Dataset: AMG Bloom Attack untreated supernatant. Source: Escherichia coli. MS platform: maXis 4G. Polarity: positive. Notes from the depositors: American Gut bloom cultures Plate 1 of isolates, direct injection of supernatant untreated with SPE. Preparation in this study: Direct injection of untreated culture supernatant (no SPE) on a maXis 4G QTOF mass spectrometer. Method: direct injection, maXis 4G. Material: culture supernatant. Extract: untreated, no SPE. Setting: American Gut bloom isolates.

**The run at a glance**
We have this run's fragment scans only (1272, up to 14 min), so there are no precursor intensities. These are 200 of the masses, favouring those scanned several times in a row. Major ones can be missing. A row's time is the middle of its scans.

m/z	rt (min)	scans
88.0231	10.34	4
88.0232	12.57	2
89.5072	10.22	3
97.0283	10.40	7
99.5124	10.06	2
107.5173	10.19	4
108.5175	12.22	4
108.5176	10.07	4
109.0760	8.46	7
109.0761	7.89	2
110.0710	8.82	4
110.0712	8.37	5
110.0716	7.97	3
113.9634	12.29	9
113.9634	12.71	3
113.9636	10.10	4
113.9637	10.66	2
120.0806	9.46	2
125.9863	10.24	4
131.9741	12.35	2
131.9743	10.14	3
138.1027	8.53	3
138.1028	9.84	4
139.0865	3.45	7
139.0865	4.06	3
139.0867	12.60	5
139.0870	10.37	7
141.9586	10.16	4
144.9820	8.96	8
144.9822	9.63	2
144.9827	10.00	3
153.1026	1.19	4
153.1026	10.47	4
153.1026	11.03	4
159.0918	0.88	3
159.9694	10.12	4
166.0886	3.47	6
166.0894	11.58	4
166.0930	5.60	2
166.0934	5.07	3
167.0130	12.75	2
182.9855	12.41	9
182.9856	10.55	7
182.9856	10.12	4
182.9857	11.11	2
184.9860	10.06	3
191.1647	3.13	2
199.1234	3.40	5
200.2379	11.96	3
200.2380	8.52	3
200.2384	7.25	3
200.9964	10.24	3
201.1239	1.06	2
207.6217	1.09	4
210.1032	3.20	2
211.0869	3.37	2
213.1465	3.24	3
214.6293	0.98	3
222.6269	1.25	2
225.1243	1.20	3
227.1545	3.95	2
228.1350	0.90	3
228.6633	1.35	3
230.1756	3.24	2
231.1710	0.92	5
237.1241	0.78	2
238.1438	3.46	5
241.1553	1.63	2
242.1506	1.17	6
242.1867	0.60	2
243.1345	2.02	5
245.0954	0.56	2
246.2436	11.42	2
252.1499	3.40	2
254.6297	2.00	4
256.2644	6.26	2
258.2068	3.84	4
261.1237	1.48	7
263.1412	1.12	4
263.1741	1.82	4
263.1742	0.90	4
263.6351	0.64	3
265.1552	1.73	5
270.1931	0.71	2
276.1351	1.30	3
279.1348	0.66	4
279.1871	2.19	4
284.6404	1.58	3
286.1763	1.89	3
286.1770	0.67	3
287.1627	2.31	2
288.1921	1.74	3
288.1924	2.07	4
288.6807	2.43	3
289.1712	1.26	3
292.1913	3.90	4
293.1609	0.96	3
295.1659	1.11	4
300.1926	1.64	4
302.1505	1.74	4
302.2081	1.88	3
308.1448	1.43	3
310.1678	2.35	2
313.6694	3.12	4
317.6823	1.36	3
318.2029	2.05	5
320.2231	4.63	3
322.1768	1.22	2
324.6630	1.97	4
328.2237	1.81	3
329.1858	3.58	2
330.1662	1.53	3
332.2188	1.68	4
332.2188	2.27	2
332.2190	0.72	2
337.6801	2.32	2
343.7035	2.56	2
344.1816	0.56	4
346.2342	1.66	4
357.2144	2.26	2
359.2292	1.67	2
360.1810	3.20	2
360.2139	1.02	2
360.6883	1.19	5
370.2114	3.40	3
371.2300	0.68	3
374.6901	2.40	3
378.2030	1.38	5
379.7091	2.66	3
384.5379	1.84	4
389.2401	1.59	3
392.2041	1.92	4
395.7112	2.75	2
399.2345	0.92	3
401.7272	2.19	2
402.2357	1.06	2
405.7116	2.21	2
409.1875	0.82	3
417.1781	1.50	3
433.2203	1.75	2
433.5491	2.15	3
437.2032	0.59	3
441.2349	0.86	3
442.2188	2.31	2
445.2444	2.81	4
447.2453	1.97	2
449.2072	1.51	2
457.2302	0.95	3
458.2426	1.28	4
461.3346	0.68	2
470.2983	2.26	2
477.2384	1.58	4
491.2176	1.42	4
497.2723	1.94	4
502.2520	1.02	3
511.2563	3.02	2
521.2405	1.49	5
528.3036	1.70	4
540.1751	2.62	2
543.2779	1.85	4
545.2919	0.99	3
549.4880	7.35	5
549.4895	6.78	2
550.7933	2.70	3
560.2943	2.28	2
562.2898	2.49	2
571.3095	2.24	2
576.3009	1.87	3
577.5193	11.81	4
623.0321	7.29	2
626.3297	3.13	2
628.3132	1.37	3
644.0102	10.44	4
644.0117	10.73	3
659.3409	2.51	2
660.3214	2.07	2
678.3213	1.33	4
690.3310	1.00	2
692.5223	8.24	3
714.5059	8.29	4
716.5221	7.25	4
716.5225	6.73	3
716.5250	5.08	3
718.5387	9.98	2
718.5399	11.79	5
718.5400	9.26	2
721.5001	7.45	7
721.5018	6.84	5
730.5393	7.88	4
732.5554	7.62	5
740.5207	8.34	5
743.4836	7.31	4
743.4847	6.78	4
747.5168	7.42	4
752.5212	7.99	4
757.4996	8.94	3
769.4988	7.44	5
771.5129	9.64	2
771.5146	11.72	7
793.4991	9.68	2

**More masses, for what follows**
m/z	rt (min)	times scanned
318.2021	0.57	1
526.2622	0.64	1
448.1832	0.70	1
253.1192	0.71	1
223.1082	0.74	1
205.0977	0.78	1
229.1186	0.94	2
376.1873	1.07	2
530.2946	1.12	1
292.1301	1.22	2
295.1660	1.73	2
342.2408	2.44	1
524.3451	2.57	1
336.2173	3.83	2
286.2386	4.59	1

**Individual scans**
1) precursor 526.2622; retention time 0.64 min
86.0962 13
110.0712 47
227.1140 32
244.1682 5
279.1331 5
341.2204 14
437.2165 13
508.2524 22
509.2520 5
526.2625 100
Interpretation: [M+H]+ of C22H35N7O8; a weak lead is CC(C)CC(NC(=O)CNC(=O)C(N)CCC(=O)O)C(=O)NC(Cc1cnc[nH]1)C(=O)NC(C)C(=O)O or something close to it. Class: Polypeptides.
Possible structures for C22H35N7O8 [M+H]+ (probability): CC(C)CC(NC(=O)CNC(=O)C(N)CCC(=O)O)C(=O)NC(Cc1cnc[nH]1)C(=O)NC(C)C(=O)O 0.24; CCC(C)C(NC(=O)CNC(=O)C(N)CCC(=O)O)C(=O)NC(Cc1cnc[nH]1)C(=O)NC(C)C(=O)O (in silico) 0.03; other 0.73
Annotated peaks: m/z 86.0962 C5H12N+; m/z 110.0712 C5H8N3+; m/z 227.1140 C9H15N4O3+; m/z 244.1682 C14H20N4+•; m/z 279.1331 C14H19N2O4+; m/z 508.2524 C22H34N7O7+ (H2O lost); m/z 526.2625 C22H36N7O8+ (precursor)

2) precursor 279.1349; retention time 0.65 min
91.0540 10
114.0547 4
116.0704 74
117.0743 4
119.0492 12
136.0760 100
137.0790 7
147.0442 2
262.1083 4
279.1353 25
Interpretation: Neutral formula C14H18N2O4 ([M+H]+); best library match tyrosyl-proline, SMILES NC(Cc1ccc(O)cc1)C(=O)N1CCCC1C(=O)O. Class: Carboxylic acids and derivatives.
Annotated peaks: m/z 91.0540 C7H7+ benzyl/tropylium; m/z 114.0547 C5H8NO2+; m/z 116.0704 C5H10NO2+; m/z 119.0492 C8H7O+; m/z 136.0760 C8H10NO+ tyrosine immonium; m/z 147.0442 C9H7O2+; m/z 262.1083 C14H16NO4+ (NH3 lost); m/z 279.1353 C14H19N2O4+ (precursor)

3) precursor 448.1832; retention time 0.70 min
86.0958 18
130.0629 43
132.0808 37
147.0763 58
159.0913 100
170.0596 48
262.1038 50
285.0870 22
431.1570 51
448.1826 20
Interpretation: [M+H]+ of C20H25N5O7; probably NC(=O)CCC(NC(=O)C(CC(=O)O)NC(=O)C(N)Cc1c[nH]c2ccccc12)C(=O)O or a near isomer. Class: Polypeptides.
Annotated peaks: m/z 86.0958 C5H12N+; m/z 132.0808 C9H10N+; m/z 147.0763 C5H11N2O3+; m/z 159.0913 C10H11N2+; m/z 170.0596 C11H8NO+; m/z 262.1038 C9H16N3O6+; m/z 285.0870 C15H13N2O4+; m/z 431.1570 C20H23N4O7+ (NH3 lost); m/z 448.1826 C20H26N5O7+ (precursor)

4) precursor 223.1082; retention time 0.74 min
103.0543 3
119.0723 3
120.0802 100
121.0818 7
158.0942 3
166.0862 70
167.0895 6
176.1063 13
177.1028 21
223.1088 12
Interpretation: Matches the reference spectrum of Glycyl-L-phenylalanine. Formula C11H14N2O3, ion [M+H]+, structure NCC(=O)NC(Cc1ccccc1)C(=O)O. Compound class: Organic acids and derivatives / Carboxylic acids and derivatives.
Annotated peaks: m/z 103.0543 C8H7+; m/z 120.0802 C8H10N+ phenylalanine immonium; m/z 166.0862 C9H12NO2+ (C2H3NO lost); m/z 177.1028 C10H13N2O+ (CH2O2 lost); m/z 223.1088 C11H15N2O3+ (precursor)

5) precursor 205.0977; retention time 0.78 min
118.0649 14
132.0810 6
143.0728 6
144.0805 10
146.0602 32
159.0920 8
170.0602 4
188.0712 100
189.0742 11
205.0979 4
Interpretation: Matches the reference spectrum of Tryptophan. Formula C11H12N2O2, ion [M+H]+, structure NC(Cc1c[nH]c2ccccc12)C(=O)O. Alternative with the same formula: O=C(O)CNCc1c[nH]c2ccccc12. Compound class: Organoheterocyclic compounds > Indoles and derivatives.
Annotated peaks: m/z 118.0649 C8H8N+ (C3H5NO2 lost); m/z 132.0810 C9H10N+ (C2H3NO2 lost); m/z 144.0805 C10H10N+ (CH3NO2 lost); m/z 146.0602 C9H8NO+ (C2H5NO lost); m/z 159.0920 C10H11N2+ (CH2O2 lost); m/z 170.0602 C11H8NO+ (H2O + NH3 lost); m/z 188.0712 C11H10NO2+ (NH3 lost); m/z 205.0979 C11H13N2O2+ (precursor)

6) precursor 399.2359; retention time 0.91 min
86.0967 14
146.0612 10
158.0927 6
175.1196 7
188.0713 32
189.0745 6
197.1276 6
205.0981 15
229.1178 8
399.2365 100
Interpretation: [M+H]+ of C17H30N6O5; a weak lead is Pyroglutamylisoleucylarginine, CCC(C)C(NC(=O)C1CCC(=O)N1)C(=O)NC(CCCN=C(N)N)C(=O)O or something close to it.
Annotated peaks: m/z 86.0967 C5H12N+; m/z 158.0927 C6H12N3O2+; m/z 175.1196 C6H15N4O2+; m/z 188.0713 C11H10NO2+; m/z 197.1276 C10H17N2O2+; m/z 205.0981 C11H13N2O2+; m/z 229.1178 C10H17N2O4+; m/z 399.2365 C17H31N6O5+ (precursor)

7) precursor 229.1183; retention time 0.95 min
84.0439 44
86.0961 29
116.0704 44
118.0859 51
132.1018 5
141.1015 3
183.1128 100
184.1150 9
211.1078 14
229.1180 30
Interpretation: Tentative: Pyroglutamylvaline (C10H16N2O4, [M+H]+), CC(C)C(NC(=O)C1CCC(=O)N1)C(=O)O, or a close isomer. (Organic acids and derivatives / Carboxylic acids and derivatives).
Annotated peaks: m/z 84.0439 C4H6NO+; m/z 86.0961 C5H12N+; m/z 116.0704 C5H10NO2+; m/z 118.0859 C5H12NO2+; m/z 183.1128 C9H15N2O2+ (CH2O2 lost); m/z 211.1078 C10H15N2O3+ (H2O lost); m/z 229.1180 C10H17N2O4+ (precursor)

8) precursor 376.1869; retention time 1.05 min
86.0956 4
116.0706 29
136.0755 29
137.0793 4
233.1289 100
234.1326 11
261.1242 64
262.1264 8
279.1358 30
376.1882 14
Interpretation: [M+H]+ of C19H25N3O5; probably Pro-Tyr-Pro, O=C(NC(Cc1ccc(O)cc1)C(=O)N1CCCC1C(=O)O)C1CCCN1 or a near isomer.
Annotated peaks: m/z 86.0956 C5H12N+; m/z 116.0706 C5H10NO2+; m/z 136.0755 C8H10NO+; m/z 233.1289 C13H17N2O2+; m/z 261.1242 C14H17N2O3+; m/z 279.1358 C17H17N3O+•; m/z 376.1882 C19H26N3O5+ (precursor)

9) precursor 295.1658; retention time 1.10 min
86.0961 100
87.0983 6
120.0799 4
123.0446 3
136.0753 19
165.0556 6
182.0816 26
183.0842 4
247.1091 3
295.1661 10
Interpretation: [M+H]+ of C15H22N2O4; a weak lead is H-Leu-Tyr-OH, CC(C)CC(N)C(=O)NC(Cc1ccc(O)cc1)C(=O)O or something close to it. Class: Carboxylic acids and derivatives.
Annotated peaks: m/z 86.0961 C5H12N+; m/z 120.0799 C8H10N+; m/z 136.0753 C8H10NO+; m/z 182.0816 C9H12NO3+; m/z 295.1661 C15H23N2O4+ (precursor)

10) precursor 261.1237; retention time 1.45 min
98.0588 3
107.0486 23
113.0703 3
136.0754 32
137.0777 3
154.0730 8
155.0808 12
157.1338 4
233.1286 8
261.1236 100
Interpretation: C14H16N2O3, [M+H]+: cyclo(tyrosyl-prolyl) or an isomer (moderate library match). O=C1C(Cc2ccc(O)cc2)N=C(O)C2CCCN12. Belongs to Organic acids and derivatives / Carboxylic acids and derivatives.
Annotated peaks: m/z 107.0486 C7H7O+; m/z 113.0703 C5H9N2O+; m/z 136.0754 C8H10NO+; m/z 154.0730 C7H10N2O2+•; m/z 155.0808 C7H11N2O2+; m/z 233.1286 C13H17N2O2+ (CO lost); m/z 261.1236 C14H17N2O3+ (precursor)

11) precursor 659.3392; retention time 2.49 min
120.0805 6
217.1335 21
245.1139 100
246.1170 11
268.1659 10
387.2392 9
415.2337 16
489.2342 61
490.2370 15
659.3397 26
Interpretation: [M+H]+ of C32H46N6O9; probably CC(NC(=O)C(N)C(C)C)C(=O)N1CCCC1C(=O)NC(Cc1ccccc1)C(=O)N1CCCC1C(=O)NC(CCC(=O)O)C(=O)O or a near isomer. Class: Carboxylic acids and derivatives.
Annotated peaks: m/z 120.0805 C8H10N+; m/z 217.1335 C13H17N2O+; m/z 268.1659 C13H22N3O3+; m/z 489.2342 C24H33N4O7+; m/z 659.3397 C32H47N6O9+ (precursor)

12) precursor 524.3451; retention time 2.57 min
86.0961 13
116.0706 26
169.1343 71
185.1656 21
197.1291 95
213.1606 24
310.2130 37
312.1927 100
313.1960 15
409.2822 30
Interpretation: [M+H]+ of C26H45N5O6; a weak lead is CC(C)CC(NC(=O)C(N)C(C)C)C(=O)N1CCCC1C(=O)NC(C(=O)N1CCCC1C(=O)O)C(C)C or something close to it. Class: Polypeptides.
Annotated peaks: m/z 86.0961 C5H12N+; m/z 116.0706 C5H10NO2+; m/z 169.1343 C9H17N2O+; m/z 185.1656 C10H21N2O+; m/z 197.1291 C10H17N2O2+; m/z 213.1606 C11H21N2O2+; m/z 310.2130 C16H28N3O3+; m/z 312.1927 C15H26N3O4+

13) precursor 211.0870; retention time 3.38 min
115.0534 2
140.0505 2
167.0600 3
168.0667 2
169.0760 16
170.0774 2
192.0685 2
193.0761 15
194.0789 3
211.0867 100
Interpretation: [M+H]+ of 1-acetyl beta carboline (C13H10N2O); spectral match. CC(=O)c1nccc2c1[nH]c1ccccc12 Regioisomers cannot be ruled out by MS2. (Harmala alkaloids).
Annotated peaks: m/z 167.0600 C11H7N2+ (C2H4O lost); m/z 169.0760 C11H9N2+ (C2H2O lost); m/z 192.0685 C13H8N2+•; m/z 193.0761 C13H9N2+ (H2O lost); m/z 211.0867 C13H11N2O+ (precursor)

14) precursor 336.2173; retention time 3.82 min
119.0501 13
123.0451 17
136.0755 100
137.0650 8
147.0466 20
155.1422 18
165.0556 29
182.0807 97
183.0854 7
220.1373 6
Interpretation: [M+H]+ of C19H29NO4; probably C10:0 N-Acyl Tyrosine, CCCCCCCCCC(=O)NC(Cc1ccc(O)cc1)C(=O)O or a near isomer. This scan alone may not settle the call.
Possible structures for C19H29NO4 [M+H]+ (probability): C10:0 N-Acyl Tyrosine, CCCCCCCCCC(=O)NC(Cc1ccc(O)cc1)C(=O)O 0.38; other 0.62
Annotated peaks: m/z 136.0755 C8H10NO+; m/z 155.1422 C10H19O+; m/z 182.0807 C9H12NO3+

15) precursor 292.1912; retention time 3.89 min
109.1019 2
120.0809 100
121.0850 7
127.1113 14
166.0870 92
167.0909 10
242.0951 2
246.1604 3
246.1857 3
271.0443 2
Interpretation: [M+H]+ of Phe-C8:0 (C17H25NO3); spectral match. CCCCCCCC(=O)NC(Cc1ccccc1)C(=O)O Isomers are not excluded.
Annotated peaks: m/z 109.1019 C8H13+; m/z 120.0809 C8H10N+ phenylalanine immonium; m/z 127.1113 C8H15O+; m/z 166.0870 C9H12NO2+; m/z 246.1857 C16H24NO+ (CH2O2 lost)

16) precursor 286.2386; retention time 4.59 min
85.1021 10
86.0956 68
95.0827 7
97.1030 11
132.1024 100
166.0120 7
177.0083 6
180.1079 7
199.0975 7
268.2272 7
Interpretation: [M+H]+ of C16H31NO3; a weak lead is Leu-C10:0, CCCCCCCCCC(=O)NC(CC(C)C)C(=O)O or something close to it. Class: Carboxylic acids and derivatives.
Possible structures for C16H31NO3 [M+H]+ (probability): Leu-C10:0, CCCCCCCCCC(=O)NC(CC(C)C)C(=O)O 0.40; 2-(decanoylamino)hexanoic acid, CCCCCCCCCC(=O)NC(CCCC)C(=O)O 0.22; 2-(decanoylamino)-3-methylpentanoic acid, CCCCCCCCCC(=O)NC(C(=O)O)C(C)CC (in silico) 0.03; other 0.35
Annotated peaks: m/z 86.0956 C5H12N+; m/z 132.1024 C6H14NO2+; m/z 268.2272 C16H30NO2+ (H2O lost)

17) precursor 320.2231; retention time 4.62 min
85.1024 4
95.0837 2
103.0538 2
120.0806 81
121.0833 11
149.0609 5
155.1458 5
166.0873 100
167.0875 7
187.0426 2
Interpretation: [M+H]+ of Phe-C10:0 (C19H29NO3); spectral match. CCCCCCCCCC(=O)NC(Cc1ccccc1)C(=O)O.
Annotated peaks: m/z 103.0538 C8H7+; m/z 120.0806 C8H10N+ phenylalanine immonium

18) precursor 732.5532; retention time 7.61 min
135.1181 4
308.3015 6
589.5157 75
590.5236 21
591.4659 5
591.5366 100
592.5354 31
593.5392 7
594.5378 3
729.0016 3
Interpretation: phosphatidylethanolamine; PE 35:1; C40H78NO8P; [M+H]+. Only the total of carbons and double bonds is known.
Annotated peaks: m/z 591.5366 C38H71O4+

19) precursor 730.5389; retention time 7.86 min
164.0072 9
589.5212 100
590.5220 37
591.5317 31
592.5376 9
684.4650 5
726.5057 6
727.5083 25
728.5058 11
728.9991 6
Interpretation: phosphatidylethanolamine; PE 35:2; C40H76NO8P; [M+H]+.
Annotated peaks: m/z 589.5212 C38H69O4+

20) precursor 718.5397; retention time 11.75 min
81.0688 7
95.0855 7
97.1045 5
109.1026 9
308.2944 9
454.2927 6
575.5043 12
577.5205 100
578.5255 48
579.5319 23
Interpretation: Fragments are those of a phosphatidylethanolamine. Mass fits PE 34:1, C39H76NO8P, as [M+H]+. Only the total of carbons and double bonds is known.
Annotated peaks: m/z 81.0688 C6H9+; m/z 95.0855 C7H11+; m/z 308.2944 C20H38NO+; m/z 454.2927 C21H45NO7P+; m/z 575.5043 C37H67O4+; m/z 577.5205 C37H69O4+

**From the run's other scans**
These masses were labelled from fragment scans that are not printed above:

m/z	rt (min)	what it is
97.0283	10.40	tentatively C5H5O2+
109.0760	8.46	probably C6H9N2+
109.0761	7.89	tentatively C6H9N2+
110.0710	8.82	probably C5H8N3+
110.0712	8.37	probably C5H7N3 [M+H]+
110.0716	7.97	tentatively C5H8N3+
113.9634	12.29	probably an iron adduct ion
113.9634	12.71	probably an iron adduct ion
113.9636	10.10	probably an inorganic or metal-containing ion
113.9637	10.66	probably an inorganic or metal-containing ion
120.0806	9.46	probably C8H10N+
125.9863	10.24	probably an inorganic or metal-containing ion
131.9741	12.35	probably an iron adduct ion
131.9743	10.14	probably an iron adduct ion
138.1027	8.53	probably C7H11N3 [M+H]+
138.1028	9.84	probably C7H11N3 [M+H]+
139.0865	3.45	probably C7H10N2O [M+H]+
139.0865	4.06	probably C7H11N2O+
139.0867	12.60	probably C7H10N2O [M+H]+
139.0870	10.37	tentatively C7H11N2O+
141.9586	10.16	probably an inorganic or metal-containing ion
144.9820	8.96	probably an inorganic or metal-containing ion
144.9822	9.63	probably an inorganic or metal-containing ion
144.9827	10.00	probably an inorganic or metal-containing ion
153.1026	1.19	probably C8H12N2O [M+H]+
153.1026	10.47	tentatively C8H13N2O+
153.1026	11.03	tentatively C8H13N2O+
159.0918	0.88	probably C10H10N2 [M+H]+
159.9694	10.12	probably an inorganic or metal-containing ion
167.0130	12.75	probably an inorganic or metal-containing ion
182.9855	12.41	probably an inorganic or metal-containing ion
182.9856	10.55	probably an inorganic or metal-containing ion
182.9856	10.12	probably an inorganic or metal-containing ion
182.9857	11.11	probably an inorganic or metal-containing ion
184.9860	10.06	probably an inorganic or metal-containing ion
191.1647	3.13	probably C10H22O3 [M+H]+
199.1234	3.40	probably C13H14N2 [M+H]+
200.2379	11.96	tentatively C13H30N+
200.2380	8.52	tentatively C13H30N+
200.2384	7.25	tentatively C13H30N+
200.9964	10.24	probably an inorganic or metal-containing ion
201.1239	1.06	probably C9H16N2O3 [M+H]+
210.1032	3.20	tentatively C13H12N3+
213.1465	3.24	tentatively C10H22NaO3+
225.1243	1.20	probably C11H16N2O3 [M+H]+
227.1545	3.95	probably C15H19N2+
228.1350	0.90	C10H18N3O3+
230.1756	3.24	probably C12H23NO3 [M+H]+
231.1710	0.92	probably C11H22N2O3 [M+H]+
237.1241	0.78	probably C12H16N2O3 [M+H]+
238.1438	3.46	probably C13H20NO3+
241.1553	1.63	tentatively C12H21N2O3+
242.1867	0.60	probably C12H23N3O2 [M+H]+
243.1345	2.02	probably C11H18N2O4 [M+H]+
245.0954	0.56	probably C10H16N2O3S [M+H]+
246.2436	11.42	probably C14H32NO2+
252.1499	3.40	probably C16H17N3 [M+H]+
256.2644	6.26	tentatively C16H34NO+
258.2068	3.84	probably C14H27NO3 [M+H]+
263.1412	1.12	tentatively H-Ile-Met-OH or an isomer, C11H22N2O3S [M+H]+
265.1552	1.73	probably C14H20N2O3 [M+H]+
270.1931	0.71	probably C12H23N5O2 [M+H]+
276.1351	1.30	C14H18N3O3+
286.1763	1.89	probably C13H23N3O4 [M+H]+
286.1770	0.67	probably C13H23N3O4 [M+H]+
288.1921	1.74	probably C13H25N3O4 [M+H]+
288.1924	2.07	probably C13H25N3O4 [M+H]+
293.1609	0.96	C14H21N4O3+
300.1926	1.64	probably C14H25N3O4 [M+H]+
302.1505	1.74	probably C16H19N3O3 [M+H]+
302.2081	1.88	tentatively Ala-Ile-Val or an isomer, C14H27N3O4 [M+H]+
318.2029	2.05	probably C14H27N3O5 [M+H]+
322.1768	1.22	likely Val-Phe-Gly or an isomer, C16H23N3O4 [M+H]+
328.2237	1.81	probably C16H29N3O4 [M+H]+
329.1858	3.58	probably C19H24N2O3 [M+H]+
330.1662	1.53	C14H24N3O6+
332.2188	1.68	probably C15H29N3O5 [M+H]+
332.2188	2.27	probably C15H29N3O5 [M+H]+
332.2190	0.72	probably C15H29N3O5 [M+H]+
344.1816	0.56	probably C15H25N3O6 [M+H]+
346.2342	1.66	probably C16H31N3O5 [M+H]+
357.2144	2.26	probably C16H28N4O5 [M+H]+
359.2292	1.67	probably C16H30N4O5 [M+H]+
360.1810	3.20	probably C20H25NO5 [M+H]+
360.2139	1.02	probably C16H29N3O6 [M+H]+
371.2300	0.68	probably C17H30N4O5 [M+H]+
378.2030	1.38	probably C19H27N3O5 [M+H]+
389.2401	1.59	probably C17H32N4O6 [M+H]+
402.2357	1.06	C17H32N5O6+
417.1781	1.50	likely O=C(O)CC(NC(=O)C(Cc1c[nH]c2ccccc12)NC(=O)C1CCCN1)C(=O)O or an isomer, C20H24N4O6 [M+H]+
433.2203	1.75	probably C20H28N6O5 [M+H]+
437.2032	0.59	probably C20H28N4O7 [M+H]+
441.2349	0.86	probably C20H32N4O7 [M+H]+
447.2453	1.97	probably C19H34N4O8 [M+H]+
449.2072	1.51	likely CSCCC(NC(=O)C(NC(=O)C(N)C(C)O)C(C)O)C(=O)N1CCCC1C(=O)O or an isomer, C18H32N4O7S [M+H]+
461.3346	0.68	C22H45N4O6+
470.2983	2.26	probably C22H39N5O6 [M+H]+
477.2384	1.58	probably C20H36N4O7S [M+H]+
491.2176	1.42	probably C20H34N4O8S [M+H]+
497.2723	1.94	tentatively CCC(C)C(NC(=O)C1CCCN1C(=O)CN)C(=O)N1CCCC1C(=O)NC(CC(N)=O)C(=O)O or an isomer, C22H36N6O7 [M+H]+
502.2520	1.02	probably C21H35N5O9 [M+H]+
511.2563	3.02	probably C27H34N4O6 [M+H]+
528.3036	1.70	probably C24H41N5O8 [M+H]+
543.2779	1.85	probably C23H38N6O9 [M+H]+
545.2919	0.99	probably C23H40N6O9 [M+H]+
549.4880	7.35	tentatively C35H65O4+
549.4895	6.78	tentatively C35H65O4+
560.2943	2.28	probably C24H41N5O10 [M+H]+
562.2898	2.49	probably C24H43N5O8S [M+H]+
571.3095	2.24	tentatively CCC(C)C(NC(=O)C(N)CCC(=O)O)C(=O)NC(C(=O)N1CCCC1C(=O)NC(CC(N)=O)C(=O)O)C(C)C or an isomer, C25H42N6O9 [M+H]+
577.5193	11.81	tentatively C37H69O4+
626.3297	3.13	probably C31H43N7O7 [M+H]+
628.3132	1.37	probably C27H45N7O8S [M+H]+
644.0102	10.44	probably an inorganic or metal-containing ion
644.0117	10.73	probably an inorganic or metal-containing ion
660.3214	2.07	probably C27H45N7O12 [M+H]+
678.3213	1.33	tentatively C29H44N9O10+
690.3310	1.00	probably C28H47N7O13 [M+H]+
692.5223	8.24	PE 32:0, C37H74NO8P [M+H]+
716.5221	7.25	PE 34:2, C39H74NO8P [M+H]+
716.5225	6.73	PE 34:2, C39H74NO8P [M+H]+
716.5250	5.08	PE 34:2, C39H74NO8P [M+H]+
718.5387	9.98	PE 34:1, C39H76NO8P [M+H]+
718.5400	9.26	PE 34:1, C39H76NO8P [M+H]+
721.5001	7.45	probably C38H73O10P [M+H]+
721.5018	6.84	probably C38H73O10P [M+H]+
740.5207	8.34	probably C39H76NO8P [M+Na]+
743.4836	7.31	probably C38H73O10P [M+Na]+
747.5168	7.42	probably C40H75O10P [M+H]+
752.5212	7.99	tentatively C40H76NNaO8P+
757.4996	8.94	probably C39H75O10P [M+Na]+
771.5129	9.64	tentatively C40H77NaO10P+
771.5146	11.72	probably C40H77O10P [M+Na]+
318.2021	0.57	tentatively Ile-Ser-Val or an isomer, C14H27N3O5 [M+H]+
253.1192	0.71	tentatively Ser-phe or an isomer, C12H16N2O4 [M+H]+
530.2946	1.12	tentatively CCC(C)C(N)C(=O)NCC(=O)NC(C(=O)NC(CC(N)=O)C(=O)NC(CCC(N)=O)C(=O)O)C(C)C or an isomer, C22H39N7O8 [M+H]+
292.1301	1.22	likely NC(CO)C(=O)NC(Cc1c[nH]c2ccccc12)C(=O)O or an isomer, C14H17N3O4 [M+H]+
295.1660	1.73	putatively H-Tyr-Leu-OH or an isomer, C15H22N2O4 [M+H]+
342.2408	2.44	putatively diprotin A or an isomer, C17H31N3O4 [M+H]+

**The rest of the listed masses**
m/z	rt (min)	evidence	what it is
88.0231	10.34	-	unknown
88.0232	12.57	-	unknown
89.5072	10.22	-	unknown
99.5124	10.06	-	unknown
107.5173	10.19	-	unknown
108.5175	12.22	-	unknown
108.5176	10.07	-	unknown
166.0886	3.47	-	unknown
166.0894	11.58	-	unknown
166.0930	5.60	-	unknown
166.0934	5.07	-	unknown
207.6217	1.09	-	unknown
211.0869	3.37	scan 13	putatively 1-acetyl beta carboline, C13H10N2O [M+H]+
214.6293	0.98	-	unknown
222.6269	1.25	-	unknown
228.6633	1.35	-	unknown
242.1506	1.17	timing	probably [M+NH4]+ of the molecule that gives 225.1243 (C11H16N2O3)
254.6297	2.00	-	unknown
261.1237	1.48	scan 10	tentatively cyclo(tyrosyl-prolyl) or an isomer, C14H16N2O3 [M+H]+
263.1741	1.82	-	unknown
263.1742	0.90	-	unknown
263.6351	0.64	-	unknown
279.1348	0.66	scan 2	putatively tyrosyl-proline, C14H18N2O4 [M+H]+
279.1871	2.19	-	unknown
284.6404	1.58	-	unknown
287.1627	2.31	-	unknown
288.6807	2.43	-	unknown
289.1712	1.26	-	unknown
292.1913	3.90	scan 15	putatively Phe-C8:0, C17H25NO3 [M+H]+
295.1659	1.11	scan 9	tentatively H-Leu-Tyr-OH or an isomer, C15H22N2O4 [M+H]+
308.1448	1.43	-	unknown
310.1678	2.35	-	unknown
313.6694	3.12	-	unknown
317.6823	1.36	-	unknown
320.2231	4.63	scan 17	putatively Phe-C10:0, C19H29NO3 [M+H]+
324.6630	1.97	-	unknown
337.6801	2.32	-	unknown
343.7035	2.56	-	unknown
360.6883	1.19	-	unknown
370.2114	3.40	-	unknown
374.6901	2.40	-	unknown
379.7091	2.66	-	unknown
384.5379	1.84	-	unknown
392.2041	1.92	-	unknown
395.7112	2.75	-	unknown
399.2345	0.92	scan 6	tentatively Pyroglutamylisoleucylarginine or an isomer, C17H30N6O5 [M+H]+
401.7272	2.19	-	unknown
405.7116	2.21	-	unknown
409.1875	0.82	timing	probably [2M+H]+ of the molecule that gives 205.0977 (putatively Tryptophan or an isomer)
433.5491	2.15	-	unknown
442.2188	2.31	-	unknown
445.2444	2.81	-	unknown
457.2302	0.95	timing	probably [2M+H]+ of the molecule that gives 229.1186 (tentatively Pyroglutamylvaline or an isomer)
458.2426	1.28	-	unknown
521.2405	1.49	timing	probably [2M+H]+ of the molecule that gives 261.1237 (tentatively cyclo(tyrosyl-prolyl) or an isomer)
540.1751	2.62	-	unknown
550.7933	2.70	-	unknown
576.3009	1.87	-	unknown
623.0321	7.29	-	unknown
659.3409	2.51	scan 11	likely CC(NC(=O)C(N)C(C)C)C(=O)N1CCCC1C(=O)NC(Cc1ccccc1)C(=O)N1CCCC1C(=O)NC(CCC(=O)O)C(=O)O or an isomer, C32H46N6O9 [M+H]+
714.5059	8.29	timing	probably [M+Na]+ of the molecule that gives 692.5223 (PE 32:0)
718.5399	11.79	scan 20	PE 34:1, C39H76NO8P [M+H]+
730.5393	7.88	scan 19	PE 35:2, C40H76NO8P [M+H]+
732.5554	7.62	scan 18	PE 35:1, C40H78NO8P [M+H]+
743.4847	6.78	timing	probably [M+Na]+ of the molecule that gives 721.5018 (C38H73O10P)
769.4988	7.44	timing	probably [M+Na]+ of the molecule that gives 747.5168 (C40H75O10P)
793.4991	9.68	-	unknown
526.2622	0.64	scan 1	tentatively CC(C)CC(NC(=O)CNC(=O)C(N)CCC(=O)O)C(=O)NC(Cc1cnc[nH]1)C(=O)NC(C)C(=O)O or an isomer, C22H35N7O8 [M+H]+
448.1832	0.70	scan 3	likely NC(=O)CCC(NC(=O)C(CC(=O)O)NC(=O)C(N)Cc1c[nH]c2ccccc12)C(=O)O or an isomer, C20H25N5O7 [M+H]+
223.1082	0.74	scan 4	putatively Glycyl-L-phenylalanine, C11H14N2O3 [M+H]+
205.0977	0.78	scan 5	putatively Tryptophan or an isomer, C11H12N2O2 [M+H]+
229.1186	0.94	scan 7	tentatively Pyroglutamylvaline or an isomer, C10H16N2O4 [M+H]+
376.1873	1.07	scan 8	likely Pro-Tyr-Pro or an isomer, C19H25N3O5 [M+H]+
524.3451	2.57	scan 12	tentatively CC(C)CC(NC(=O)C(N)C(C)C)C(=O)N1CCCC1C(=O)NC(C(=O)N1CCCC1C(=O)O)C(C)C or an isomer, C26H45N5O6 [M+H]+
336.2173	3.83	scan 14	likely C10:0 N-Acyl Tyrosine or an isomer, C19H29NO4 [M+H]+
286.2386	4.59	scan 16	tentatively Leu-C10:0 or an isomer, C16H31NO3 [M+H]+

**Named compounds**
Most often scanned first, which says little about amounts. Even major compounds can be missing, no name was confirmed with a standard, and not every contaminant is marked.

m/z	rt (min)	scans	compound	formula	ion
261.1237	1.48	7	tentatively cyclo(tyrosyl-prolyl) or an isomer	C14H16N2O3	[M+H]+
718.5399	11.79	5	PE 34:1	C39H76NO8P	[M+H]+
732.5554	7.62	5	PE 35:1	C40H78NO8P	[M+H]+
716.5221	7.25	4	PE 34:2	C39H74NO8P	[M+H]+
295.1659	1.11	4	tentatively H-Leu-Tyr-OH or an isomer	C15H22N2O4	[M+H]+
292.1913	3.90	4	putatively Phe-C8:0	C17H25NO3	[M+H]+
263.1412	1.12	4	tentatively H-Ile-Met-OH or an isomer	C11H22N2O3S	[M+H]+
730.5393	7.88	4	PE 35:2	C40H76NO8P	[M+H]+
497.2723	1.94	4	tentatively CCC(C)C(NC(=O)C1CCCN1C(=O)CN)C(=O)N1CCCC1C(=O)NC(CC(N)=O)C(=O)O or an isomer	C22H36N6O7	[M+H]+
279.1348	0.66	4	putatively tyrosyl-proline	C14H18N2O4	[M+H]+
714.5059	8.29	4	PE 32:0	C37H74NO8P	probably [M+Na]+
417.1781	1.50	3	likely O=C(O)CC(NC(=O)C(Cc1c[nH]c2ccccc12)NC(=O)C1CCCN1)C(=O)O or an isomer	C20H24N4O6	[M+H]+
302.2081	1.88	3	tentatively Ala-Ile-Val or an isomer	C14H27N3O4	[M+H]+
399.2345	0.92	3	tentatively Pyroglutamylisoleucylarginine or an isomer	C17H30N6O5	[M+H]+
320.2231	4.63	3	putatively Phe-C10:0	C19H29NO3	[M+H]+
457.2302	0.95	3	tentatively Pyroglutamylvaline or an isomer	C10H16N2O4	probably [2M+H]+
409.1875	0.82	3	putatively Tryptophan or an isomer	C11H12N2O2	probably [2M+H]+
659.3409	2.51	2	likely CC(NC(=O)C(N)C(C)C)C(=O)N1CCCC1C(=O)NC(Cc1ccccc1)C(=O)N1CCCC1C(=O)NC(CCC(=O)O)C(=O)O or an isomer	C32H46N6O9	[M+H]+
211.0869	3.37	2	putatively 1-acetyl beta carboline	C13H10N2O	[M+H]+
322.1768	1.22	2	likely Val-Phe-Gly or an isomer	C16H23N3O4	[M+H]+
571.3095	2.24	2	tentatively CCC(C)C(NC(=O)C(N)CCC(=O)O)C(=O)NC(C(=O)N1CCCC1C(=O)NC(CC(N)=O)C(=O)O)C(C)C or an isomer	C25H42N6O9	[M+H]+
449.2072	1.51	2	likely CSCCC(NC(=O)C(NC(=O)C(N)C(C)O)C(C)O)C(=O)N1CCCC1C(=O)O or an isomer	C18H32N4O7S	[M+H]+
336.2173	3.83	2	likely C10:0 N-Acyl Tyrosine or an isomer	C19H29NO4	[M+H]+
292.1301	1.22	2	likely NC(CO)C(=O)NC(Cc1c[nH]c2ccccc12)C(=O)O or an isomer	C14H17N3O4	[M+H]+
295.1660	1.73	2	putatively H-Tyr-Leu-OH or an isomer	C15H22N2O4	[M+H]+
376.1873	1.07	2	likely Pro-Tyr-Pro or an isomer	C19H25N3O5	[M+H]+
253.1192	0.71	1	tentatively Ser-phe or an isomer	C12H16N2O4	[M+H]+
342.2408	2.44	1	putatively diprotin A or an isomer	C17H31N3O4	[M+H]+
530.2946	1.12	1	tentatively CCC(C)C(N)C(=O)NCC(=O)NC(C(=O)NC(CC(N)=O)C(=O)NC(CCC(N)=O)C(=O)O)C(C)C or an isomer	C22H39N7O8	[M+H]+
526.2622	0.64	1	tentatively CC(C)CC(NC(=O)CNC(=O)C(N)CCC(=O)O)C(=O)NC(Cc1cnc[nH]1)C(=O)NC(C)C(=O)O or an isomer	C22H35N7O8	[M+H]+
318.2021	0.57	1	tentatively Ile-Ser-Val or an isomer	C14H27N3O5	[M+H]+
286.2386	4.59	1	tentatively Leu-C10:0 or an isomer	C16H31NO3	[M+H]+
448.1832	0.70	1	likely NC(=O)CCC(NC(=O)C(CC(=O)O)NC(=O)C(N)Cc1c[nH]c2ccccc12)C(=O)O or an isomer	C20H25N5O7	[M+H]+
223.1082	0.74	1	putatively Glycyl-L-phenylalanine	C11H14N2O3	[M+H]+
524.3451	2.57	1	tentatively CC(C)CC(NC(=O)C(N)C(C)C)C(=O)N1CCCC1C(=O)NC(C(=O)N1CCCC1C(=O)O)C(C)C or an isomer	C26H45N5O6	[M+H]+